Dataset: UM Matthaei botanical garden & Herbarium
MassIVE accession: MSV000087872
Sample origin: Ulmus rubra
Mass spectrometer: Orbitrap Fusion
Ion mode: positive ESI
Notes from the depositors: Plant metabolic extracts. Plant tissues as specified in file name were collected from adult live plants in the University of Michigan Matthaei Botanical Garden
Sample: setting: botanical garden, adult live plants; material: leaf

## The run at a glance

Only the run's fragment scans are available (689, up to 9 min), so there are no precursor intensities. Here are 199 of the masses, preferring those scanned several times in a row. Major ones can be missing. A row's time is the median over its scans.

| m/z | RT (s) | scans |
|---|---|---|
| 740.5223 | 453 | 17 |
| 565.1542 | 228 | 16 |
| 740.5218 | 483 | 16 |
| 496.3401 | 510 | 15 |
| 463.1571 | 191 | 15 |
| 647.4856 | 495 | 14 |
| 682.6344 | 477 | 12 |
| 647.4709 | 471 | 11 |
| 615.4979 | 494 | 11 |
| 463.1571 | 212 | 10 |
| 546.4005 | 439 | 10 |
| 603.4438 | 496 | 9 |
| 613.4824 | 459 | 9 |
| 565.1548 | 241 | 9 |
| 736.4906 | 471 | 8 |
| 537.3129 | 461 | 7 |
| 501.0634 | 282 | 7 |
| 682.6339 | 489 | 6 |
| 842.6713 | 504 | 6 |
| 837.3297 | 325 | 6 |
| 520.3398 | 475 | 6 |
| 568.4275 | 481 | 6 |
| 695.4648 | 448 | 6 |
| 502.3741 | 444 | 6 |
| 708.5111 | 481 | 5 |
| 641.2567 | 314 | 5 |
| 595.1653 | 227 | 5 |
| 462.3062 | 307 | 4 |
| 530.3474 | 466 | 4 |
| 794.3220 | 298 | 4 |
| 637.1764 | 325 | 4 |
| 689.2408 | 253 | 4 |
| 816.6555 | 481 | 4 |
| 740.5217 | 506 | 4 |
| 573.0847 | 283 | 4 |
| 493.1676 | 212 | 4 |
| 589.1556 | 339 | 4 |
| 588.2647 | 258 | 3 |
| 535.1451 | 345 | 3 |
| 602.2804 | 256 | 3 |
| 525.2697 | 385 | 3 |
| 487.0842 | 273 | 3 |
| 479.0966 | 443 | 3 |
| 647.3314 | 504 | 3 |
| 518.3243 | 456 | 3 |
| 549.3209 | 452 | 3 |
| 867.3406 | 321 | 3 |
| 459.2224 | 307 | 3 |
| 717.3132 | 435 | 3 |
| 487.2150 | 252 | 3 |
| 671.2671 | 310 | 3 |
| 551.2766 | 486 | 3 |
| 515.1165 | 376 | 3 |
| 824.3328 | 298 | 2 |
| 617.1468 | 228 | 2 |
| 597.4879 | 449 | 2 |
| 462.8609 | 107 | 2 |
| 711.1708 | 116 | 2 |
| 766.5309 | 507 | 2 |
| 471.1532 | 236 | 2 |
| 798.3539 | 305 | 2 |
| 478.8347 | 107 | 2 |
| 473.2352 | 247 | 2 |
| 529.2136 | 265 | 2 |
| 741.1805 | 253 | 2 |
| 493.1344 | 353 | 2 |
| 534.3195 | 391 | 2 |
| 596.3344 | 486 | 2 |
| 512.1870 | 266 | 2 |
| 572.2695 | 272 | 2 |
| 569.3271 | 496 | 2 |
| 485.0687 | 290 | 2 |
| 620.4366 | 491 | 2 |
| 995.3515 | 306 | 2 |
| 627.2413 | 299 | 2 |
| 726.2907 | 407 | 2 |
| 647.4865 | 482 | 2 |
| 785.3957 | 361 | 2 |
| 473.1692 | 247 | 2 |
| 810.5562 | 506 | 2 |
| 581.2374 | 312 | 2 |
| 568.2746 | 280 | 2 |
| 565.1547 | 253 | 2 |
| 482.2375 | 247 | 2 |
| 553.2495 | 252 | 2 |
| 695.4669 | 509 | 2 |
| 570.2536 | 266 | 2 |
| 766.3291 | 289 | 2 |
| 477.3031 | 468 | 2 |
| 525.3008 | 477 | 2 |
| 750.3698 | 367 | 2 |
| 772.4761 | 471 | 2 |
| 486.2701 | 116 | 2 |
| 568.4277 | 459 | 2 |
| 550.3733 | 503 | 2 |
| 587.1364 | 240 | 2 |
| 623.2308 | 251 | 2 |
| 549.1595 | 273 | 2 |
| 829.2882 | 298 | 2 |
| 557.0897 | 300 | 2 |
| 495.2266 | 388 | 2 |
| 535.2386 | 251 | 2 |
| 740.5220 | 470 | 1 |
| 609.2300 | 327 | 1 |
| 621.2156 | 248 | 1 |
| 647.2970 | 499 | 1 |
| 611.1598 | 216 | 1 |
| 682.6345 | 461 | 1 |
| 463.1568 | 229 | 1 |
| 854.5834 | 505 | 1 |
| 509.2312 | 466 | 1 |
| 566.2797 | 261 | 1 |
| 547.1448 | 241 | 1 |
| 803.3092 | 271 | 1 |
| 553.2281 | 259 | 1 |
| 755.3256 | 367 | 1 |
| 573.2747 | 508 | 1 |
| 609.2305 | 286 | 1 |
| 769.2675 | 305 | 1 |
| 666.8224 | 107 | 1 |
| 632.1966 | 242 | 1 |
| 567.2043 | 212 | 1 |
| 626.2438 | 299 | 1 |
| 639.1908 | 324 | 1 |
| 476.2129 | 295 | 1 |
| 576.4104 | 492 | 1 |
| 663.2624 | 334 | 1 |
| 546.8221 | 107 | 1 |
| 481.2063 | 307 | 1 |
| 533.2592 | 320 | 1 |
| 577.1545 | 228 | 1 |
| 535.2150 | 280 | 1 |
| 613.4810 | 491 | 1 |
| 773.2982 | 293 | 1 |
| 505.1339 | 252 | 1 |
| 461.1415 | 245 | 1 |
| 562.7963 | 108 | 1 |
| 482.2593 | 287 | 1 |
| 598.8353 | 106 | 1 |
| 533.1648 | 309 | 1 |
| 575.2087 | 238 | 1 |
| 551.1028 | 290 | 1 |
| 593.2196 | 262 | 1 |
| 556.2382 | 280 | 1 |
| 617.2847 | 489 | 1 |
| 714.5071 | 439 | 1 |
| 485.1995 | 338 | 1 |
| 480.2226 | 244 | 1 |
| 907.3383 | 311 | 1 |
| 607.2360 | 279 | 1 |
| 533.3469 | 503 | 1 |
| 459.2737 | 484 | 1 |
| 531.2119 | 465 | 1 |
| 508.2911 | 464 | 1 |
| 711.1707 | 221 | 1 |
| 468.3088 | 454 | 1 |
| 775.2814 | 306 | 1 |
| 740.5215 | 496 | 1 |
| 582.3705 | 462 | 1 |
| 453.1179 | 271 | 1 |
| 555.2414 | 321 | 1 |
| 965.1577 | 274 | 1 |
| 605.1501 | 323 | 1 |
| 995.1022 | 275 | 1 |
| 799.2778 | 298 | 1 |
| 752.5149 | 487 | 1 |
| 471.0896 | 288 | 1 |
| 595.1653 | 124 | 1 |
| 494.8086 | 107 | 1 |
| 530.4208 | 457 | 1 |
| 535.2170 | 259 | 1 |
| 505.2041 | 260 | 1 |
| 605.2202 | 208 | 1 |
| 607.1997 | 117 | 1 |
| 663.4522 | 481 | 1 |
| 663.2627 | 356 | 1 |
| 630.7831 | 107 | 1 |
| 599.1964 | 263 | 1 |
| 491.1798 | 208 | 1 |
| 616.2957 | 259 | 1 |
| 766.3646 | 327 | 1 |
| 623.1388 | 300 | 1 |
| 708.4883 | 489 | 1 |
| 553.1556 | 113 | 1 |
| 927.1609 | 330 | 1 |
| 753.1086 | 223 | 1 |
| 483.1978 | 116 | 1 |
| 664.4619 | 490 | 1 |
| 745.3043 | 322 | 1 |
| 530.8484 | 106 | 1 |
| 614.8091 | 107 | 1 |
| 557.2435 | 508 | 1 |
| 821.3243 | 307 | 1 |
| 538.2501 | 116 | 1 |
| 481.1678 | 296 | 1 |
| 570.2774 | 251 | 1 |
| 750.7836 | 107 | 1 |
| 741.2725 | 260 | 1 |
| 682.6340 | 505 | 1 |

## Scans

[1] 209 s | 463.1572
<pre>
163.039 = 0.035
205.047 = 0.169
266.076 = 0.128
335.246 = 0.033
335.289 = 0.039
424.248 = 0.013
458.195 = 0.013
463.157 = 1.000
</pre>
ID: [M+Na]+ of C21H28O10; best candidate, uncertain: COc1cc(C(O)C(CO)Oc2c(OC)cc(C(O)C(O)CO)cc2OC)ccc1O. Estimated probability 0.61. Class: Dibenzylbutane lignans.
Annotated peaks: m/z 163.039 C9H7O3+ | m/z 205.047 C9H10NaO4+ | m/z 266.076 C11H15NaO6+• | m/z 463.157 C21H28NaO10+ (precursor)
Possible structures for C21H28O10 [M+Na]+ (probability): COc1cc(C(O)C(CO)Oc2c(OC)cc(C(O)C(O)CO)cc2OC)ccc1O 61% | something else 39%

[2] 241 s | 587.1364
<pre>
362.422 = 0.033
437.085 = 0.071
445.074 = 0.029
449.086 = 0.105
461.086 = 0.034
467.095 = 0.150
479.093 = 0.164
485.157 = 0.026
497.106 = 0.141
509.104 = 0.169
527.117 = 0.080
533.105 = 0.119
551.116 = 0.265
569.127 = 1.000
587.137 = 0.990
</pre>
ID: Formula C26H28O14, ion [M+Na]+. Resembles Schaftoside (O=c1cc(-c2ccc(O)cc2)oc2c(C3OCC(O)C(O)C3O)c(O)c(C3OC(CO)C(O)C(O)C3O)c(O)c12) but not peak for peak; possibly an isomer. Could also be Isoschaftoside (O=c1cc(-c2ccc(O)cc2)oc2c(C3OC(CO)C(O)C(O)C3O)c(O)c(C3OCC(O)C(O)C3O)c(O)c12).
Annotated peaks: m/z 437.085 C21H18NaO9+ | m/z 449.086 C22H18NaO9+ | m/z 467.095 C22H20NaO10+ | m/z 497.106 C23H22NaO11+ (C3H6O3 lost) | m/z 527.117 C24H24NaO12+ (C2H4O2 lost) | m/z 569.127 C26H26NaO13+ (H2O lost) | m/z 587.137 C26H28NaO14+ (precursor)

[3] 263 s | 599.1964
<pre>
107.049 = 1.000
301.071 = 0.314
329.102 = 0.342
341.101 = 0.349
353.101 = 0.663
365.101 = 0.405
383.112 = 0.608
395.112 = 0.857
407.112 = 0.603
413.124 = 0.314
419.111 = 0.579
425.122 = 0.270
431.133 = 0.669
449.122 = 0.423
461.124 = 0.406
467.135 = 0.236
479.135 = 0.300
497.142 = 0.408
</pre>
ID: [M+H]+ of C27H34O15, probably Phloretin + C-Hex, C-Hex, O=C(CCc1ccc(O)cc1)c1c(O)c(C2OC(CO)C(O)C(O)C2O)c(O)c(C2OC(CO)C(O)C(O)C2O)c1O.

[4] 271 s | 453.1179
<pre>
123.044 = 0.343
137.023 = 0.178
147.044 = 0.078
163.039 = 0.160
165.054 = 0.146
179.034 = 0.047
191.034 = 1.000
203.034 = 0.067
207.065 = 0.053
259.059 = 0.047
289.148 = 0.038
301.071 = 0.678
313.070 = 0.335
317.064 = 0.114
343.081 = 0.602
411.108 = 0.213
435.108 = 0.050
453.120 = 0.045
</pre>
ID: Tentatively Cinchonain-Ib, O=C1CC(c2ccc(O)c(O)c2)c2c(cc(O)c3c2OC(c2ccc(O)c(O)c2)C(O)C3)O1 or a related isomer (C24H20O9, [M+H]+). Estimated probability 0.53.
Annotated peaks: m/z 123.044 C7H7O2+ | m/z 137.023 C7H5O3+ | m/z 147.044 C9H7O2+ | m/z 163.039 C9H7O3+ | m/z 165.054 C9H9O3+ | m/z 179.034 C9H7O4+ | m/z 191.034 C10H7O4+ | m/z 203.034 C11H7O4+ | m/z 207.065 C11H11O4+ | m/z 301.071 C16H13O6+ | m/z 313.070 C17H13O6+ | m/z 411.108 C22H19O8+ (C2H2O lost) | m/z 435.108 C24H19O8+ (H2O lost) | m/z 453.120 C24H21O9+ (precursor)
Possible structures for C24H20O9 [M+H]+ (probability): Cinchonain-Ib, O=C1CC(c2ccc(O)c(O)c2)c2c(cc(O)c3c2OC(c2ccc(O)c(O)c2)C(O)C3)O1 45% | cinchonain Id, O=C1CC(c2ccc(O)c(O)c2)c2c(O)cc3c(c2O1)CC(O)C(c1ccc(O)c(O)c1)O3 5% | O=C1CC(c2ccc(O)c(O)c2)c2c(cc3c(c2O)CC(O)C(c2ccc(O)c(O)c2)O3)O1 4% | something else 46%

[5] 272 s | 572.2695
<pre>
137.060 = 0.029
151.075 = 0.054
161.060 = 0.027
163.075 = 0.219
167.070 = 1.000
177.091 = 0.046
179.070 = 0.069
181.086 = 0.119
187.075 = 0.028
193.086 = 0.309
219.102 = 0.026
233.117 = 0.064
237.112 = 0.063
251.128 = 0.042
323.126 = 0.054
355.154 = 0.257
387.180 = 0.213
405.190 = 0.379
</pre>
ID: Tentatively Ssioriside, COc1cc(CC(CO)C(COC2OCC(O)C(O)C2O)Cc2cc(OC)c(O)c(OC)c2)cc(OC)c1O or a related isomer (C27H38O12, [M+NH4]+). Estimated probability 0.69.
Annotated peaks: m/z 151.075 C9H11O2+ | m/z 163.075 C10H11O2+ | m/z 167.070 C9H11O3+ | m/z 177.091 C11H13O2+ | m/z 179.070 C10H11O3+ | m/z 181.086 C10H13O3+ | m/z 193.086 C11H13O3+ | m/z 233.117 C14H17O3+ | m/z 251.128 C14H19O4+

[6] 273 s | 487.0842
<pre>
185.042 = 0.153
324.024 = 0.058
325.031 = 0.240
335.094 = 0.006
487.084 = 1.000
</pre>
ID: Tentatively Hyperoside, O=c1c(OC2OC(CO)C(O)C(O)C2O)c(-c2ccc(O)c(O)c2)oc2cc(O)cc(O)c12 or a related isomer (C21H20O12, [M+Na]+).

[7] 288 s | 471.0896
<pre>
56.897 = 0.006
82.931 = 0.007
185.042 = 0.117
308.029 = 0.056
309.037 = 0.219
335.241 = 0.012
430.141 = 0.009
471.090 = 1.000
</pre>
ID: Likely Kaempferol-3-O-glucoside, O=c1c(OC2OC(CO)C(O)C(O)C2O)c(-c2ccc(O)cc2)oc2cc(O)cc(O)c12 or a close isomer (C21H20O11, [M+Na]+). Estimated probability 0.82.
Annotated peaks: m/z 185.042 C6H10NaO5+ | m/z 308.029 C15H9NaO6+• | m/z 309.037 C15H10NaO6+ | m/z 471.090 C21H20NaO11+ (precursor)

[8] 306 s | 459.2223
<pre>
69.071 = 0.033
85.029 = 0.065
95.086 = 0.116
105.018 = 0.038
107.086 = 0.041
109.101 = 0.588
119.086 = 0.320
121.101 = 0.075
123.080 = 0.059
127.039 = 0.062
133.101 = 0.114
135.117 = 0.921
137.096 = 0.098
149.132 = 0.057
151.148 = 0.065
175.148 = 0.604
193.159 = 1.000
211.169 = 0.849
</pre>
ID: Tentatively CC1=CC(=O)CC(C)(C)C1CCC(C)OC1OC(COC(=O)CC(=O)O)C(O)C(O)C1O or a related isomer (C22H34O10, [M+H]+). Estimated probability 0.70.
Annotated peaks: m/z 85.029 C4H5O2+ | m/z 95.086 C7H11+ | m/z 107.086 C8H11+ | m/z 109.101 C8H13+ | m/z 119.086 C9H11+ | m/z 121.101 C9H13+ | m/z 123.080 C8H11O+ | m/z 127.039 C6H7O3+ | m/z 133.101 C10H13+ | m/z 135.117 C10H15+ | m/z 137.096 C9H13O+ | m/z 149.132 C11H17+ | m/z 151.148 C11H19+ | m/z 175.148 C13H19+ | m/z 193.159 C13H21O+ | m/z 211.169 C13H23O2+

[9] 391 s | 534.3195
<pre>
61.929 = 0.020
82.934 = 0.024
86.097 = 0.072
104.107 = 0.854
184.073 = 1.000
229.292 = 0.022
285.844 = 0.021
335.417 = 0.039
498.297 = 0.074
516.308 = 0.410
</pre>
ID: Likely the lipid PC 18:2 (C26H48NO8P, [M+H]+). Estimated probability 0.87.
Annotated peaks: m/z 86.097 C5H12N+ | m/z 104.107 C5H14NO+ | m/z 184.073 C5H15NO4P+

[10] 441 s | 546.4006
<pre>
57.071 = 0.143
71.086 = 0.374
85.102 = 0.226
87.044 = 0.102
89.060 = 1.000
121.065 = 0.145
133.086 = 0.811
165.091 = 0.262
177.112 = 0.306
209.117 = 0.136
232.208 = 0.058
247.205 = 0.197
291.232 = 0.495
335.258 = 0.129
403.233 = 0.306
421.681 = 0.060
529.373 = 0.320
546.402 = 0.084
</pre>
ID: [M+NH4]+ of C29H52O8; best candidate, uncertain: CCCCCCCCCc1ccc(OCCOCCOCCOCCOCCOCCOCCO)cc1. Estimated probability 0.55.
Annotated peaks: m/z 57.071 C4H9+ | m/z 71.086 C5H11+ | m/z 85.102 C6H13+ | m/z 87.044 C4H7O2+ | m/z 121.065 C8H9O+ | m/z 165.091 C10H13O2+ | m/z 209.117 C12H17O3+ | m/z 291.232 C19H31O2+ | m/z 403.233 C20H35O8+ | m/z 529.373 C29H53O8+ (NH3 lost) | m/z 546.402 C29H56NO8+ (precursor)
Possible structures for C29H52O8 [M+NH4]+ (probability): CCCCCCCCCc1ccc(OCCOCCOCCOCCOCCOCCOCCO)cc1 55% | CCCCCCC(C)(C)c1ccc(OCCOCCOCCOCCOCCOCCOCCO)cc1 9% | CCC(C)CCC(CC)c1ccc(OCCOCCOCCOCCOCCOCCOCCO)cc1 4% | something else 32%

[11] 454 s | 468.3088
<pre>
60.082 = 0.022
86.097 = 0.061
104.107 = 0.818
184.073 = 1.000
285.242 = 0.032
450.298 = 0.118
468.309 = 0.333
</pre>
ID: Level 3: LPC 14:0 | C22H46NO7P | [M+H]+. The spectrum gives chain length, not branching or attachment site.
Annotated peaks: m/z 86.097 C5H12N+ | m/z 104.107 C5H14NO+ | m/z 184.073 C5H15NO4P+ | m/z 450.298 C22H45NO6P+ (H2O lost) | m/z 468.309 C22H47NO7P+ (precursor)

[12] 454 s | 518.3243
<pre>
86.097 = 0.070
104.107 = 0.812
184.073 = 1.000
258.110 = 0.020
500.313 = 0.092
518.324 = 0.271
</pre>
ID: Fragments are those of a lysophosphatidylcholine. Mass fits LPC 18:3, C26H48NO7P, as [M+H]+. Double-bond position and branching are not determined.
Annotated peaks: m/z 86.097 C5H12N+ | m/z 104.107 C5H14NO+ | m/z 184.073 C5H15NO4P+ | m/z 500.313 C26H47NO6P+ (H2O lost) | m/z 518.324 C26H49NO7P+ (precursor)

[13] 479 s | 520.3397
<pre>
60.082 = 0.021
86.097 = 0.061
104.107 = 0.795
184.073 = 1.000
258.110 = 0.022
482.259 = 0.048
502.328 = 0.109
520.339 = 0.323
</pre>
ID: Level 3: LPC 18:2 | C26H50NO7P | [M+H]+. The chain is known only by its carbons and double bonds.
Annotated peaks: m/z 86.097 C5H12N+ | m/z 104.107 C5H14NO+ | m/z 184.073 C5H15NO4P+ | m/z 520.339 C26H51NO7P+ (precursor)

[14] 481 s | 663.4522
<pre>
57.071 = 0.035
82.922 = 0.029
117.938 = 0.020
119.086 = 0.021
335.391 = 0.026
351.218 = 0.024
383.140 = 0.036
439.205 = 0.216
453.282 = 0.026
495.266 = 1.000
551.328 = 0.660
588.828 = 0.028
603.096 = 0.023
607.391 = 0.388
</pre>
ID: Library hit: Tris(2,4-di-tert-butylphenyl)phosphate; C42H63O4P; [M+H]+; CC(C)(C)c1ccc(OP(=O)(Oc2ccc(C(C)(C)C)cc2C(C)(C)C)Oc2ccc(C(C)(C)C)cc2C(C)(C)C)c(C(C)(C)C)c1. No standard was run, so an isomer is possible.
Annotated peaks: m/z 439.205 C26H32O4P+ | m/z 495.266 C30H40O4P+ | m/z 551.328 C34H48O4P+ | m/z 607.391 C38H56O4P+ (C4H8 lost)

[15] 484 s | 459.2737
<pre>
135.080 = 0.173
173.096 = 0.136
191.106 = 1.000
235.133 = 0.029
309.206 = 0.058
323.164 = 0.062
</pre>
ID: [M+H]+ of C27H38O6, probably CCCCOCCOCC(O)COc1ccc(C(C)(C)c2ccc(OCC3CO3)cc2)cc1. Estimated probability 0.71.
Annotated peaks: m/z 135.080 C9H11O+ | m/z 173.096 C12H13O+ | m/z 191.106 C12H15O2+ from *C(C)(C)c1ccc(OCC2CO2)cc1
Possible structures for C27H38O6 [M+H]+ (probability): CCCCOCCOCC(O)COc1ccc(C(C)(C)c2ccc(OCC3CO3)cc2)cc1 71% | something else 29%

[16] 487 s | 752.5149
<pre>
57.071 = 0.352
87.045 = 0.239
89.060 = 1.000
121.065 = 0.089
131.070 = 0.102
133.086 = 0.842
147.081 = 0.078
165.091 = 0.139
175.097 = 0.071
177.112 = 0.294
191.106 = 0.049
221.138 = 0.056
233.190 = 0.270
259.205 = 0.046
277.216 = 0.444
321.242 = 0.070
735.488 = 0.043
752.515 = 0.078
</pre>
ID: [M+NH4]+ of C38H70O13, probably CC(C)(C)CC(C)(C)c1ccc(OCCOCCOCCOCCOCCOCCOCCOCCOCCOCCOCCOCCO)cc1. Estimated probability 0.74. Class: Benzene and substituted derivatives.
Annotated peaks: m/z 57.071 C4H9+ from *C(C)(C)C | m/z 87.045 C4H7O2+ | m/z 89.060 C4H9O2+ from *CCOCCO | m/z 121.065 C8H9O+ | m/z 131.070 C6H11O3+ | m/z 133.086 C6H13O3+ from *CCOCCOCCO | m/z 147.081 C10H11O+ | m/z 165.091 C10H13O2+ | m/z 175.097 C8H15O4+ | m/z 177.112 C8H17O4+ from *CCOCCOCCOCCO | m/z 191.106 C12H15O2+ | m/z 221.138 C10H21O5+ from *CCOCCOCCOCCOCCO | m/z 233.190 C16H25O+ from *CCOc1ccc(C(C)(C)CC(C)(C)C)cc1 | m/z 277.216 C18H29O2+ from *CCOCCOc1ccc(C(C)(C)CC(C)(C)C)cc1 | m/z 735.488 C38H71O13+ (NH3 lost) | m/z 752.515 C38H74NO13+ (precursor)
Possible structures for C38H70O13 [M+NH4]+ (probability): CC(C)(C)CC(C)(C)c1ccc(OCCOCCOCCOCCOCCOCCOCCOCCOCCOCCOCCOCCO)cc1 74% | CCCCCCCCc1ccc(OCCOCCOCCOCCOCCOCCOCCOCCOCCOCCOCCOCCO)cc1 4% | something else 22%

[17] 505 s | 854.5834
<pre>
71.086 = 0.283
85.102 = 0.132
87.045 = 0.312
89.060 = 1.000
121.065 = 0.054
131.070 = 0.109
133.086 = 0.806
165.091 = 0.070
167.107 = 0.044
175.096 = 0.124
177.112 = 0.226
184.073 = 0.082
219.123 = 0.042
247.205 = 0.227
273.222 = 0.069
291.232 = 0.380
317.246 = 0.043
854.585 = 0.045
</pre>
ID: Tentatively CCCCCCCCCc1ccc(OCCOCCOCCOCCOCCOCCOCCOCCOCCOCCOCCOCCOCCOCCO)cc1 or a related isomer (C43H80O15, [M+NH4]+). Estimated probability 0.52.
Annotated peaks: m/z 71.086 C5H11+ | m/z 85.102 C6H13+ | m/z 87.045 C4H7O2+ | m/z 89.060 C4H9O2+ | m/z 121.065 C8H9O+ | m/z 131.070 C6H11O3+ | m/z 133.086 C6H13O3+ | m/z 165.091 C10H13O2+ | m/z 167.107 C10H15O2+ | m/z 175.096 C8H15O4+ | m/z 177.112 C8H17O4+ | m/z 219.123 C10H19O5+ | m/z 273.222 C19H29O+ | m/z 291.232 C19H31O2+ | m/z 854.585 C43H84NO15+ (precursor)
Possible structures for C43H80O15 [M+NH4]+ (probability): CCCCCCCCCc1ccc(OCCOCCOCCOCCOCCOCCOCCOCCOCCOCCOCCOCCOCCOCCO)cc1 33% | CCC(C)CCC(CC)c1ccc(OCCOCCOCCOCCOCCOCCOCCOCCOCCOCCOCCOCCOCCOCCO)cc1 6% | CCCCCCC(C)(C)c1ccc(OCCOCCOCCOCCOCCOCCOCCOCCOCCOCCOCCOCCOCCOCCO)cc1 4% | something else 57%

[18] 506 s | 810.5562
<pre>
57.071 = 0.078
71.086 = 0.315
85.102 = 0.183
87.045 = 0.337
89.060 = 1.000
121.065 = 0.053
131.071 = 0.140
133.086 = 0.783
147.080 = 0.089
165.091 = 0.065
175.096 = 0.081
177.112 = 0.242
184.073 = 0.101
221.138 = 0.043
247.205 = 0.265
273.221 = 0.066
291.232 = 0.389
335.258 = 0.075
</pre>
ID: Tentatively CCCCCCCCCc1ccc(OCCOCCOCCOCCOCCOCCOCCOCCOCCOCCOCCOCCOCCO)cc1 or a related isomer (C41H76O14, [M+NH4]+). Estimated probability 0.52.
Annotated peaks: m/z 57.071 C4H9+ | m/z 71.086 C5H11+ | m/z 85.102 C6H13+ | m/z 87.045 C4H7O2+ | m/z 89.060 C4H9O2+ | m/z 121.065 C8H9O+ | m/z 131.071 C6H11O3+ | m/z 133.086 C6H13O3+ | m/z 147.080 C10H11O+ | m/z 165.091 C10H13O2+ | m/z 175.096 C8H15O4+ | m/z 177.112 C8H17O4+ | m/z 221.138 C10H21O5+ | m/z 247.205 C17H27O+ | m/z 291.232 C19H31O2+ | m/z 335.258 C21H35O3+
Possible structures for C41H76O14 [M+NH4]+ (probability): CCCCCCCCCc1ccc(OCCOCCOCCOCCOCCOCCOCCOCCOCCOCCOCCOCCOCCO)cc1 23% | CCCCCCC(C)(C)c1ccc(OCCOCCOCCOCCOCCOCCOCCOCCOCCOCCOCCOCCOCCO)cc1 5% | CCC(C)CCC(CC)c1ccc(OCCOCCOCCOCCOCCOCCOCCOCCOCCOCCOCCOCCOCCO)cc1 5% | CCCCCC(C)(CC)c1ccc(OCCOCCOCCOCCOCCOCCOCCOCCOCCOCCOCCOCCOCCO)cc1 3% | something else 64%

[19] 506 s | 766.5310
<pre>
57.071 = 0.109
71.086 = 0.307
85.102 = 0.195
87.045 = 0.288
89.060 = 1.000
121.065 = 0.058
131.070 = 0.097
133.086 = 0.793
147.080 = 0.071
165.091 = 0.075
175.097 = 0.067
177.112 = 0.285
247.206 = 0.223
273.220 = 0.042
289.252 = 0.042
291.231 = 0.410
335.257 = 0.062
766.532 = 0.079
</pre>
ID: Tentatively CCCCCCCCCc1ccc(OCCOCCOCCOCCOCCOCCOCCOCCOCCOCCOCCOCCO)cc1 or a related isomer (C39H72O13, [M+NH4]+). Estimated probability 0.52.
Annotated peaks: m/z 57.071 C4H9+ | m/z 71.086 C5H11+ | m/z 85.102 C6H13+ | m/z 87.045 C4H7O2+ | m/z 89.060 C4H9O2+ | m/z 121.065 C8H9O+ | m/z 131.070 C6H11O3+ | m/z 133.086 C6H13O3+ | m/z 147.080 C10H11O+ | m/z 165.091 C10H13O2+ | m/z 175.097 C8H15O4+ | m/z 177.112 C8H17O4+ | m/z 247.206 C17H27O+ | m/z 766.532 C39H76NO13+ (precursor)
Possible structures for C39H72O13 [M+NH4]+ (probability): CCCCCCCCCc1ccc(OCCOCCOCCOCCOCCOCCOCCOCCOCCOCCOCCOCCO)cc1 33% | CCCCCCC(C)(C)c1ccc(OCCOCCOCCOCCOCCOCCOCCOCCOCCOCCOCCOCCO)cc1 4% | something else 63%

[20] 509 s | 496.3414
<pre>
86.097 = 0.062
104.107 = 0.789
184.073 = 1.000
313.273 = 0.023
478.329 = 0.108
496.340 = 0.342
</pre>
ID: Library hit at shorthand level: LPC 16:0 | C24H50NO7P | [M+H]+. Branching and the place of the chain on the backbone are not determined.
Annotated peaks: m/z 86.097 C5H12N+ | m/z 104.107 C5H14NO+ | m/z 184.073 C5H15NO4P+ | m/z 496.340 C24H51NO7P+ (precursor)

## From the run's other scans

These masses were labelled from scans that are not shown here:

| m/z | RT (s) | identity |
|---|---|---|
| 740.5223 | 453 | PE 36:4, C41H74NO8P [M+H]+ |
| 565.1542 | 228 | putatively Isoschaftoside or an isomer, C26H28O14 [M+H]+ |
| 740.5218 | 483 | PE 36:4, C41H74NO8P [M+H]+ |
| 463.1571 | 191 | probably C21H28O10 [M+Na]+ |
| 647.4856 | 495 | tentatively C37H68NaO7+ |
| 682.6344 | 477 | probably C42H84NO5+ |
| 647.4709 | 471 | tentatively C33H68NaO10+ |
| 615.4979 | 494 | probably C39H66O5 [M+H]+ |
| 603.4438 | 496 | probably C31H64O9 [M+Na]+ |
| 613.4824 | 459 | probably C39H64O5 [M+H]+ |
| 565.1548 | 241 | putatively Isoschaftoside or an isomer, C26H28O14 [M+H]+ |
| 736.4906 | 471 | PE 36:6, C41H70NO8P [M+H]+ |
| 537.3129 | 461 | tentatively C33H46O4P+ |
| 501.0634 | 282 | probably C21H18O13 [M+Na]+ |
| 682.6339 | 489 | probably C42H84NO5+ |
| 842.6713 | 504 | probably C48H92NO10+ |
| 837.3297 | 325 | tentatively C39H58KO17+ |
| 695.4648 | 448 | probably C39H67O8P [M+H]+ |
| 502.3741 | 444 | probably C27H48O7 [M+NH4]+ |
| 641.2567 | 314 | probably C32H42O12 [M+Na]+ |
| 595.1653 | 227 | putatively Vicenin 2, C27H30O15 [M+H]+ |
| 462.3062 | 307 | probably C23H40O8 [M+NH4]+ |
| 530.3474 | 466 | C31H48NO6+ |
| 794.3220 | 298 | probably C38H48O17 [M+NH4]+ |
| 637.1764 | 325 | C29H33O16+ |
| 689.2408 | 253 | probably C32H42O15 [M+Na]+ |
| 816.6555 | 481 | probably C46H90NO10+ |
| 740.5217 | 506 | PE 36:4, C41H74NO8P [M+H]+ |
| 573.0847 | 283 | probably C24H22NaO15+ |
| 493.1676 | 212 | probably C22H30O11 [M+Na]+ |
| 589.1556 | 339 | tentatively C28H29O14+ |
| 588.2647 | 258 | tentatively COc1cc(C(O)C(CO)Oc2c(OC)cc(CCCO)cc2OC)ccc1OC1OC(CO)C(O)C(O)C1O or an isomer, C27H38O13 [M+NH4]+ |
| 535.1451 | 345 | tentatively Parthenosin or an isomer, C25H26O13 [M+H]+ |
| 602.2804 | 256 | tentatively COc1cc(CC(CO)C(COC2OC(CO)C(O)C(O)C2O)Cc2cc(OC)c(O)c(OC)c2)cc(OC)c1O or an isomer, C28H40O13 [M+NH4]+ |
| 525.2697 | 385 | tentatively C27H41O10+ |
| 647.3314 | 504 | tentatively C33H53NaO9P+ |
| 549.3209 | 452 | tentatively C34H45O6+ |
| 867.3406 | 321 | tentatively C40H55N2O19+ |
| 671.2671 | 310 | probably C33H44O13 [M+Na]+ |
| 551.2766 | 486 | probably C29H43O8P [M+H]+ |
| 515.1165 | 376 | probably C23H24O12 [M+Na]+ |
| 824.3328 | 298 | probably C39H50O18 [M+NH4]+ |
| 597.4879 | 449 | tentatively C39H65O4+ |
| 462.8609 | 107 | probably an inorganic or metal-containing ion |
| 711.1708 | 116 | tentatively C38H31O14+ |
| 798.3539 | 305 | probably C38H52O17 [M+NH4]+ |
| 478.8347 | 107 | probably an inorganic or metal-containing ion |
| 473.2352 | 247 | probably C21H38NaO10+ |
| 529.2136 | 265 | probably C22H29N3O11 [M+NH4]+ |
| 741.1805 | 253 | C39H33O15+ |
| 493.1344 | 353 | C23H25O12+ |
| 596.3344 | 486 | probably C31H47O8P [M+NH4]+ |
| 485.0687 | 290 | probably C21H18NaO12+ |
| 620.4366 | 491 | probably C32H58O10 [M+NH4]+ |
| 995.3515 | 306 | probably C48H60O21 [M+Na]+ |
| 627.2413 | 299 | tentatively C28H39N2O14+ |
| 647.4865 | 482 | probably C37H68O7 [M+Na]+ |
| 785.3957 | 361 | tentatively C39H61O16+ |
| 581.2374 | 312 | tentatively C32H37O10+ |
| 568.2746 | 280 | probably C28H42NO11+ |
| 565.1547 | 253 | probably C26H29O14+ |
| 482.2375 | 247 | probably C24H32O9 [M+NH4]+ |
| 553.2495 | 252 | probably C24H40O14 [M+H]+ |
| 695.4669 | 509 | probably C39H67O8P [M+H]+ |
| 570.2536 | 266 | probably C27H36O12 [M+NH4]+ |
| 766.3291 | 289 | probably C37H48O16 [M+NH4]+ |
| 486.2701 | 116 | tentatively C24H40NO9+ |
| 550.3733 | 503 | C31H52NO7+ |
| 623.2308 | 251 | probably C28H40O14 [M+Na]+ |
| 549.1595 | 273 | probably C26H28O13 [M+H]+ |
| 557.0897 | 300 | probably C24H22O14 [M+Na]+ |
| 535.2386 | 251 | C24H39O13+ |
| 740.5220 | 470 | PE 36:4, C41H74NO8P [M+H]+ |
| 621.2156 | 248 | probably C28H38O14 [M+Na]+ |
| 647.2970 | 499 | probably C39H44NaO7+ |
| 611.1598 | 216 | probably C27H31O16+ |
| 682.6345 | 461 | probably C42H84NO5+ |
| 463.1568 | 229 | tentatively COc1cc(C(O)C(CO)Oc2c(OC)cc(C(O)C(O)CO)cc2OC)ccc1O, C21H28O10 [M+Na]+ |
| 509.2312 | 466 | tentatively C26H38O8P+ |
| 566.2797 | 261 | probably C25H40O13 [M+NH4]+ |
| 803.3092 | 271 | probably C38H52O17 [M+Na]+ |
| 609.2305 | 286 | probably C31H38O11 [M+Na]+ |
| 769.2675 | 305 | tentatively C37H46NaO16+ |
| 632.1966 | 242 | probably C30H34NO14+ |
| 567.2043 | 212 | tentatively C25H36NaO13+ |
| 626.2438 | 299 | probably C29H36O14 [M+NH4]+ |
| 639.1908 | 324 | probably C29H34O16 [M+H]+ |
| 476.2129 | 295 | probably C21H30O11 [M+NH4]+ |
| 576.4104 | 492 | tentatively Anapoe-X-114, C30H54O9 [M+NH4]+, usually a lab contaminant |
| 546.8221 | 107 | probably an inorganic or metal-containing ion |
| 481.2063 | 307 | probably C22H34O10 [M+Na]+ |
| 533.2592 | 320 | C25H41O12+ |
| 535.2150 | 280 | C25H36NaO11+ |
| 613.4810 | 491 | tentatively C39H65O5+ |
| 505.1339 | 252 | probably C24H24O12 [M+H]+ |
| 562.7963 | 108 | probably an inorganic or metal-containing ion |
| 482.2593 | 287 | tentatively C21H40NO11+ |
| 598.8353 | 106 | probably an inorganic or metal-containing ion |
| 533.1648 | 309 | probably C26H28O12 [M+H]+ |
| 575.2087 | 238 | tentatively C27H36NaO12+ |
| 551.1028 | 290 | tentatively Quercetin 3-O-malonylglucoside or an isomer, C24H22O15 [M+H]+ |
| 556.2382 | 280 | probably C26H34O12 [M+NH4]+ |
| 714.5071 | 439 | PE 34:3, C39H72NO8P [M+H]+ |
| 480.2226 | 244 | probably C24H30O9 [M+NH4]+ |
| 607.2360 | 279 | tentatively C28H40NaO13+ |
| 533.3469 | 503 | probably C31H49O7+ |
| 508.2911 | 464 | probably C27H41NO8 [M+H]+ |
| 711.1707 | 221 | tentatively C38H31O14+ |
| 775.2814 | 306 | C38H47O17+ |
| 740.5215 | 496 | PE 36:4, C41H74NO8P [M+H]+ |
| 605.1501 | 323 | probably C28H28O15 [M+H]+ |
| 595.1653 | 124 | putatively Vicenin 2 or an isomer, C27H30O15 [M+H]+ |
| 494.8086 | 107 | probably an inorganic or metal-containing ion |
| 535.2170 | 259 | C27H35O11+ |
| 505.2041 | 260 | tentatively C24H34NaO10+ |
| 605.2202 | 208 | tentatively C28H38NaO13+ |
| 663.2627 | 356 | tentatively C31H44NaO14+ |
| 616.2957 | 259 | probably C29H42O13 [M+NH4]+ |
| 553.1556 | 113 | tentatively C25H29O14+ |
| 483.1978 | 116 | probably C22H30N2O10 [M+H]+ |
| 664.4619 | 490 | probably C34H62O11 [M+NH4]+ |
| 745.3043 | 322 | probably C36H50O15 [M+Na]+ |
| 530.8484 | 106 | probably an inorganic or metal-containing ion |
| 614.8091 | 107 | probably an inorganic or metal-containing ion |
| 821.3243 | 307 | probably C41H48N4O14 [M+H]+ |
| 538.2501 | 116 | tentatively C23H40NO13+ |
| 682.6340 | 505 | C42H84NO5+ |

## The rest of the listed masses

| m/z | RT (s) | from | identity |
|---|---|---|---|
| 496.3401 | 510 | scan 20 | putatively LPC 16:0, C24H50NO7P [M+H]+ |
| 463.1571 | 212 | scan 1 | tentatively COc1cc(C(O)C(CO)Oc2c(OC)cc(C(O)C(O)CO)cc2OC)ccc1O, C21H28O10 [M+Na]+ |
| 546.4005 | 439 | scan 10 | tentatively CCCCCCCCCc1ccc(OCCOCCOCCOCCOCCOCCOCCO)cc1, C29H52O8 [M+NH4]+, usually a lab contaminant |
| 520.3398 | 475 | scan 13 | LPC 18:2, C26H50NO7P [M+H]+ |
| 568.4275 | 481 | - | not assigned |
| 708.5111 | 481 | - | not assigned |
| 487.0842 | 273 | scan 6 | tentatively Hyperoside or an isomer, C21H20O12 [M+Na]+ |
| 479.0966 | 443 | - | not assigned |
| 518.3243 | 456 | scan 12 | LPC 18:3, C26H48NO7P [M+H]+ |
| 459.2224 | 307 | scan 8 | tentatively CC1=CC(=O)CC(C)(C)C1CCC(C)OC1OC(COC(=O)CC(=O)O)C(O)C(O)C1O or an isomer, C22H34O10 [M+H]+ |
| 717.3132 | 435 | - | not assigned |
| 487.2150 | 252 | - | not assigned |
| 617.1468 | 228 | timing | probably [M+Na]+ of the molecule that gives 595.1653 (putatively Vicenin 2) |
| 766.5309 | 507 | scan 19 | tentatively CCCCCCCCCc1ccc(OCCOCCOCCOCCOCCOCCOCCOCCOCCOCCOCCOCCO)cc1 or an isomer, C39H72O13 [M+NH4]+, usually a lab contaminant |
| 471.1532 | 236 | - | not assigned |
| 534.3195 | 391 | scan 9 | likely PC 18:2, C26H48NO8P [M+H]+ |
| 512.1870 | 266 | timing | probably [M+H]+ of the molecule that gives 529.2136 (C22H29N3O11) |
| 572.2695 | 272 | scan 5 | tentatively Ssioriside or an isomer, C27H38O12 [M+NH4]+ |
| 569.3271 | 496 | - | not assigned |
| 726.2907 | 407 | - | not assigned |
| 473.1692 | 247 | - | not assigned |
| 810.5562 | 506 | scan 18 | tentatively CCCCCCCCCc1ccc(OCCOCCOCCOCCOCCOCCOCCOCCOCCOCCOCCOCCOCCO)cc1 or an isomer, C41H76O14 [M+NH4]+, usually a lab contaminant |
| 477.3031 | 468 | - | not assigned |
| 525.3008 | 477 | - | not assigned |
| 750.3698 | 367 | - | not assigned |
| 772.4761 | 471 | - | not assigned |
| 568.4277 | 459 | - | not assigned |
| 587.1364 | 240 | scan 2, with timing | tentatively Schaftoside or an isomer, C26H28O14 [M+Na]+, though it may just be [M+Na]+ of the molecule that gives 565.1548 (putatively Isoschaftoside or an isomer) |
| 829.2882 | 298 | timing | probably [M+Na]+ of the molecule that gives 824.3328 (C39H50O18) |
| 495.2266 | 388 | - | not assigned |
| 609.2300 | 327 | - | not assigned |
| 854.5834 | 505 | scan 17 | tentatively CCCCCCCCCc1ccc(OCCOCCOCCOCCOCCOCCOCCOCCOCCOCCOCCOCCOCCOCCO)cc1 or an isomer, C43H80O15 [M+NH4]+, usually a lab contaminant |
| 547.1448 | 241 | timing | probably [M+H-H2O]+ of the molecule that gives 565.1548 (putatively Isoschaftoside or an isomer) |
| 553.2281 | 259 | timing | probably [M+H-H2O]+ of the molecule that gives 588.2647 (C27H38O13) |
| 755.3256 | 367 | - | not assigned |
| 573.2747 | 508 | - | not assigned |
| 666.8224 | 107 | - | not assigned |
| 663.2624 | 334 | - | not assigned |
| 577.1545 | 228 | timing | probably [M+H-H2O]+ of the molecule that gives 595.1653 (putatively Vicenin 2) |
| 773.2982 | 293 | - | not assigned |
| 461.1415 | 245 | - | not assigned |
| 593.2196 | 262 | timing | probably [M+Na]+ of the molecule that gives 588.2647 (C27H38O13) |
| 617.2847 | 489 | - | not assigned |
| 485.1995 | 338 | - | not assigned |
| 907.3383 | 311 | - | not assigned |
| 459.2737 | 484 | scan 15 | likely CCCCOCCOCC(O)COc1ccc(C(C)(C)c2ccc(OCC3CO3)cc2)cc1, C27H38O6 [M+H]+, usually a lab contaminant |
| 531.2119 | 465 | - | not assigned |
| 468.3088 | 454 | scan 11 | LPC 14:0, C22H46NO7P [M+H]+ |
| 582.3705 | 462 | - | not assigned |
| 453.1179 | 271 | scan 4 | tentatively Cinchonain-Ib or an isomer, C24H20O9 [M+H]+ |
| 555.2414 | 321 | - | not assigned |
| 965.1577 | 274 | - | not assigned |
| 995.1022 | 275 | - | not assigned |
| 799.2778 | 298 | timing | probably [M+Na]+ of the molecule that gives 794.3220 (C38H48O17) |
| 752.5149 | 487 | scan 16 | likely CC(C)(C)CC(C)(C)c1ccc(OCCOCCOCCOCCOCCOCCOCCOCCOCCOCCOCCOCCO)cc1, C38H70O13 [M+NH4]+, usually a lab contaminant |
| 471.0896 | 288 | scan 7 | likely Kaempferol-3-O-glucoside or an isomer, C21H20O11 [M+Na]+ |
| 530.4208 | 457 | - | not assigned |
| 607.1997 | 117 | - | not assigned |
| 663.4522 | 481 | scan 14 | putatively Tris(2,4-di-tert-butylphenyl)phosphate, C42H63O4P [M+H]+, usually a lab contaminant |
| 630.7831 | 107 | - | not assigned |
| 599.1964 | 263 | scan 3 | likely Phloretin + C-Hex, C-Hex, C27H34O15 [M+H]+ |
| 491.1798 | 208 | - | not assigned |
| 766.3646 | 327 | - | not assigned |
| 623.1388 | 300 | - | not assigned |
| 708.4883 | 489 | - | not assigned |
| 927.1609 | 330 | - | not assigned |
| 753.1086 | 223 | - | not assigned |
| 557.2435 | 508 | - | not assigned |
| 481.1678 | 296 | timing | probably [M+Na]+ of the molecule that gives 476.2129 (C21H30O11) |
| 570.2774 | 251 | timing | probably [M+NH4]+ of the molecule that gives 553.2495 (C24H40O14) |
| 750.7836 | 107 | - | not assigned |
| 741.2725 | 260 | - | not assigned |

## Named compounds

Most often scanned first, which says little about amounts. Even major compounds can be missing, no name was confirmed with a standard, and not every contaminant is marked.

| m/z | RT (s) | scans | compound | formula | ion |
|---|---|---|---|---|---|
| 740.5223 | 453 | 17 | PE 36:4 | C41H74NO8P | [M+H]+ |
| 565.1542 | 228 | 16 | putatively Isoschaftoside or an isomer | C26H28O14 | [M+H]+ |
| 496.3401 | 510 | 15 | putatively LPC 16:0 | C24H50NO7P | [M+H]+ |
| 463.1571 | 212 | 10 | tentatively COc1cc(C(O)C(CO)Oc2c(OC)cc(C(O)C(O)CO)cc2OC)ccc1O | C21H28O10 | [M+Na]+ |
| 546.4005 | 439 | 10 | tentatively CCCCCCCCCc1ccc(OCCOCCOCCOCCOCCOCCOCCO)cc1, usually a lab contaminant | C29H52O8 | [M+NH4]+ |
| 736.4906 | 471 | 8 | PE 36:6 | C41H70NO8P | [M+H]+ |
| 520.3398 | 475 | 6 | LPC 18:2 | C26H50NO7P | [M+H]+ |
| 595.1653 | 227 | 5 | putatively Vicenin 2 | C27H30O15 | [M+H]+ |
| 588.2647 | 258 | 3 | tentatively COc1cc(C(O)C(CO)Oc2c(OC)cc(CCCO)cc2OC)ccc1OC1OC(CO)C(O)C(O)C1O or an isomer | C27H38O13 | [M+NH4]+ |
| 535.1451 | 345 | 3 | tentatively Parthenosin or an isomer | C25H26O13 | [M+H]+ |
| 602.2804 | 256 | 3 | tentatively COc1cc(CC(CO)C(COC2OC(CO)C(O)C(O)C2O)Cc2cc(OC)c(O)c(OC)c2)cc(OC)c1O or an isomer | C28H40O13 | [M+NH4]+ |
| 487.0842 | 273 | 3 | tentatively Hyperoside or an isomer | C21H20O12 | [M+Na]+ |
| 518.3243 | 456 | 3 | LPC 18:3 | C26H48NO7P | [M+H]+ |
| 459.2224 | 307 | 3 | tentatively CC1=CC(=O)CC(C)(C)C1CCC(C)OC1OC(COC(=O)CC(=O)O)C(O)C(O)C1O or an isomer | C22H34O10 | [M+H]+ |
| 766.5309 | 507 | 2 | tentatively CCCCCCCCCc1ccc(OCCOCCOCCOCCOCCOCCOCCOCCOCCOCCOCCOCCO)cc1 or an isomer, usually a lab contaminant | C39H72O13 | [M+NH4]+ |
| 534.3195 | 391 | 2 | likely PC 18:2 | C26H48NO8P | [M+H]+ |
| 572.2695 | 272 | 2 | tentatively Ssioriside or an isomer | C27H38O12 | [M+NH4]+ |
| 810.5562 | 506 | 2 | tentatively CCCCCCCCCc1ccc(OCCOCCOCCOCCOCCOCCOCCOCCOCCOCCOCCOCCOCCO)cc1 or an isomer, usually a lab contaminant | C41H76O14 | [M+NH4]+ |
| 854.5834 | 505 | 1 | tentatively CCCCCCCCCc1ccc(OCCOCCOCCOCCOCCOCCOCCOCCOCCOCCOCCOCCOCCOCCO)cc1 or an isomer, usually a lab contaminant | C43H80O15 | [M+NH4]+ |
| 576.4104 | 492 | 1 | tentatively Anapoe-X-114, usually a lab contaminant | C30H54O9 | [M+NH4]+ |
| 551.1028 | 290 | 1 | tentatively Quercetin 3-O-malonylglucoside or an isomer | C24H22O15 | [M+H]+ |
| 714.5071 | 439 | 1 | PE 34:3 | C39H72NO8P | [M+H]+ |
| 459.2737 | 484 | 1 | likely CCCCOCCOCC(O)COc1ccc(C(C)(C)c2ccc(OCC3CO3)cc2)cc1, usually a lab contaminant | C27H38O6 | [M+H]+ |
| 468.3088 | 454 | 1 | LPC 14:0 | C22H46NO7P | [M+H]+ |
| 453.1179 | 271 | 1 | tentatively Cinchonain-Ib or an isomer | C24H20O9 | [M+H]+ |
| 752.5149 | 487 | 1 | likely CC(C)(C)CC(C)(C)c1ccc(OCCOCCOCCOCCOCCOCCOCCOCCOCCOCCOCCOCCO)cc1, usually a lab contaminant | C38H70O13 | [M+NH4]+ |
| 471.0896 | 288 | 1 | likely Kaempferol-3-O-glucoside or an isomer | C21H20O11 | [M+Na]+ |
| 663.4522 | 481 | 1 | putatively Tris(2,4-di-tert-butylphenyl)phosphate, usually a lab contaminant | C42H63O4P | [M+H]+ |
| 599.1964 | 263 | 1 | likely Phloretin + C-Hex, C-Hex | C27H34O15 | [M+H]+ |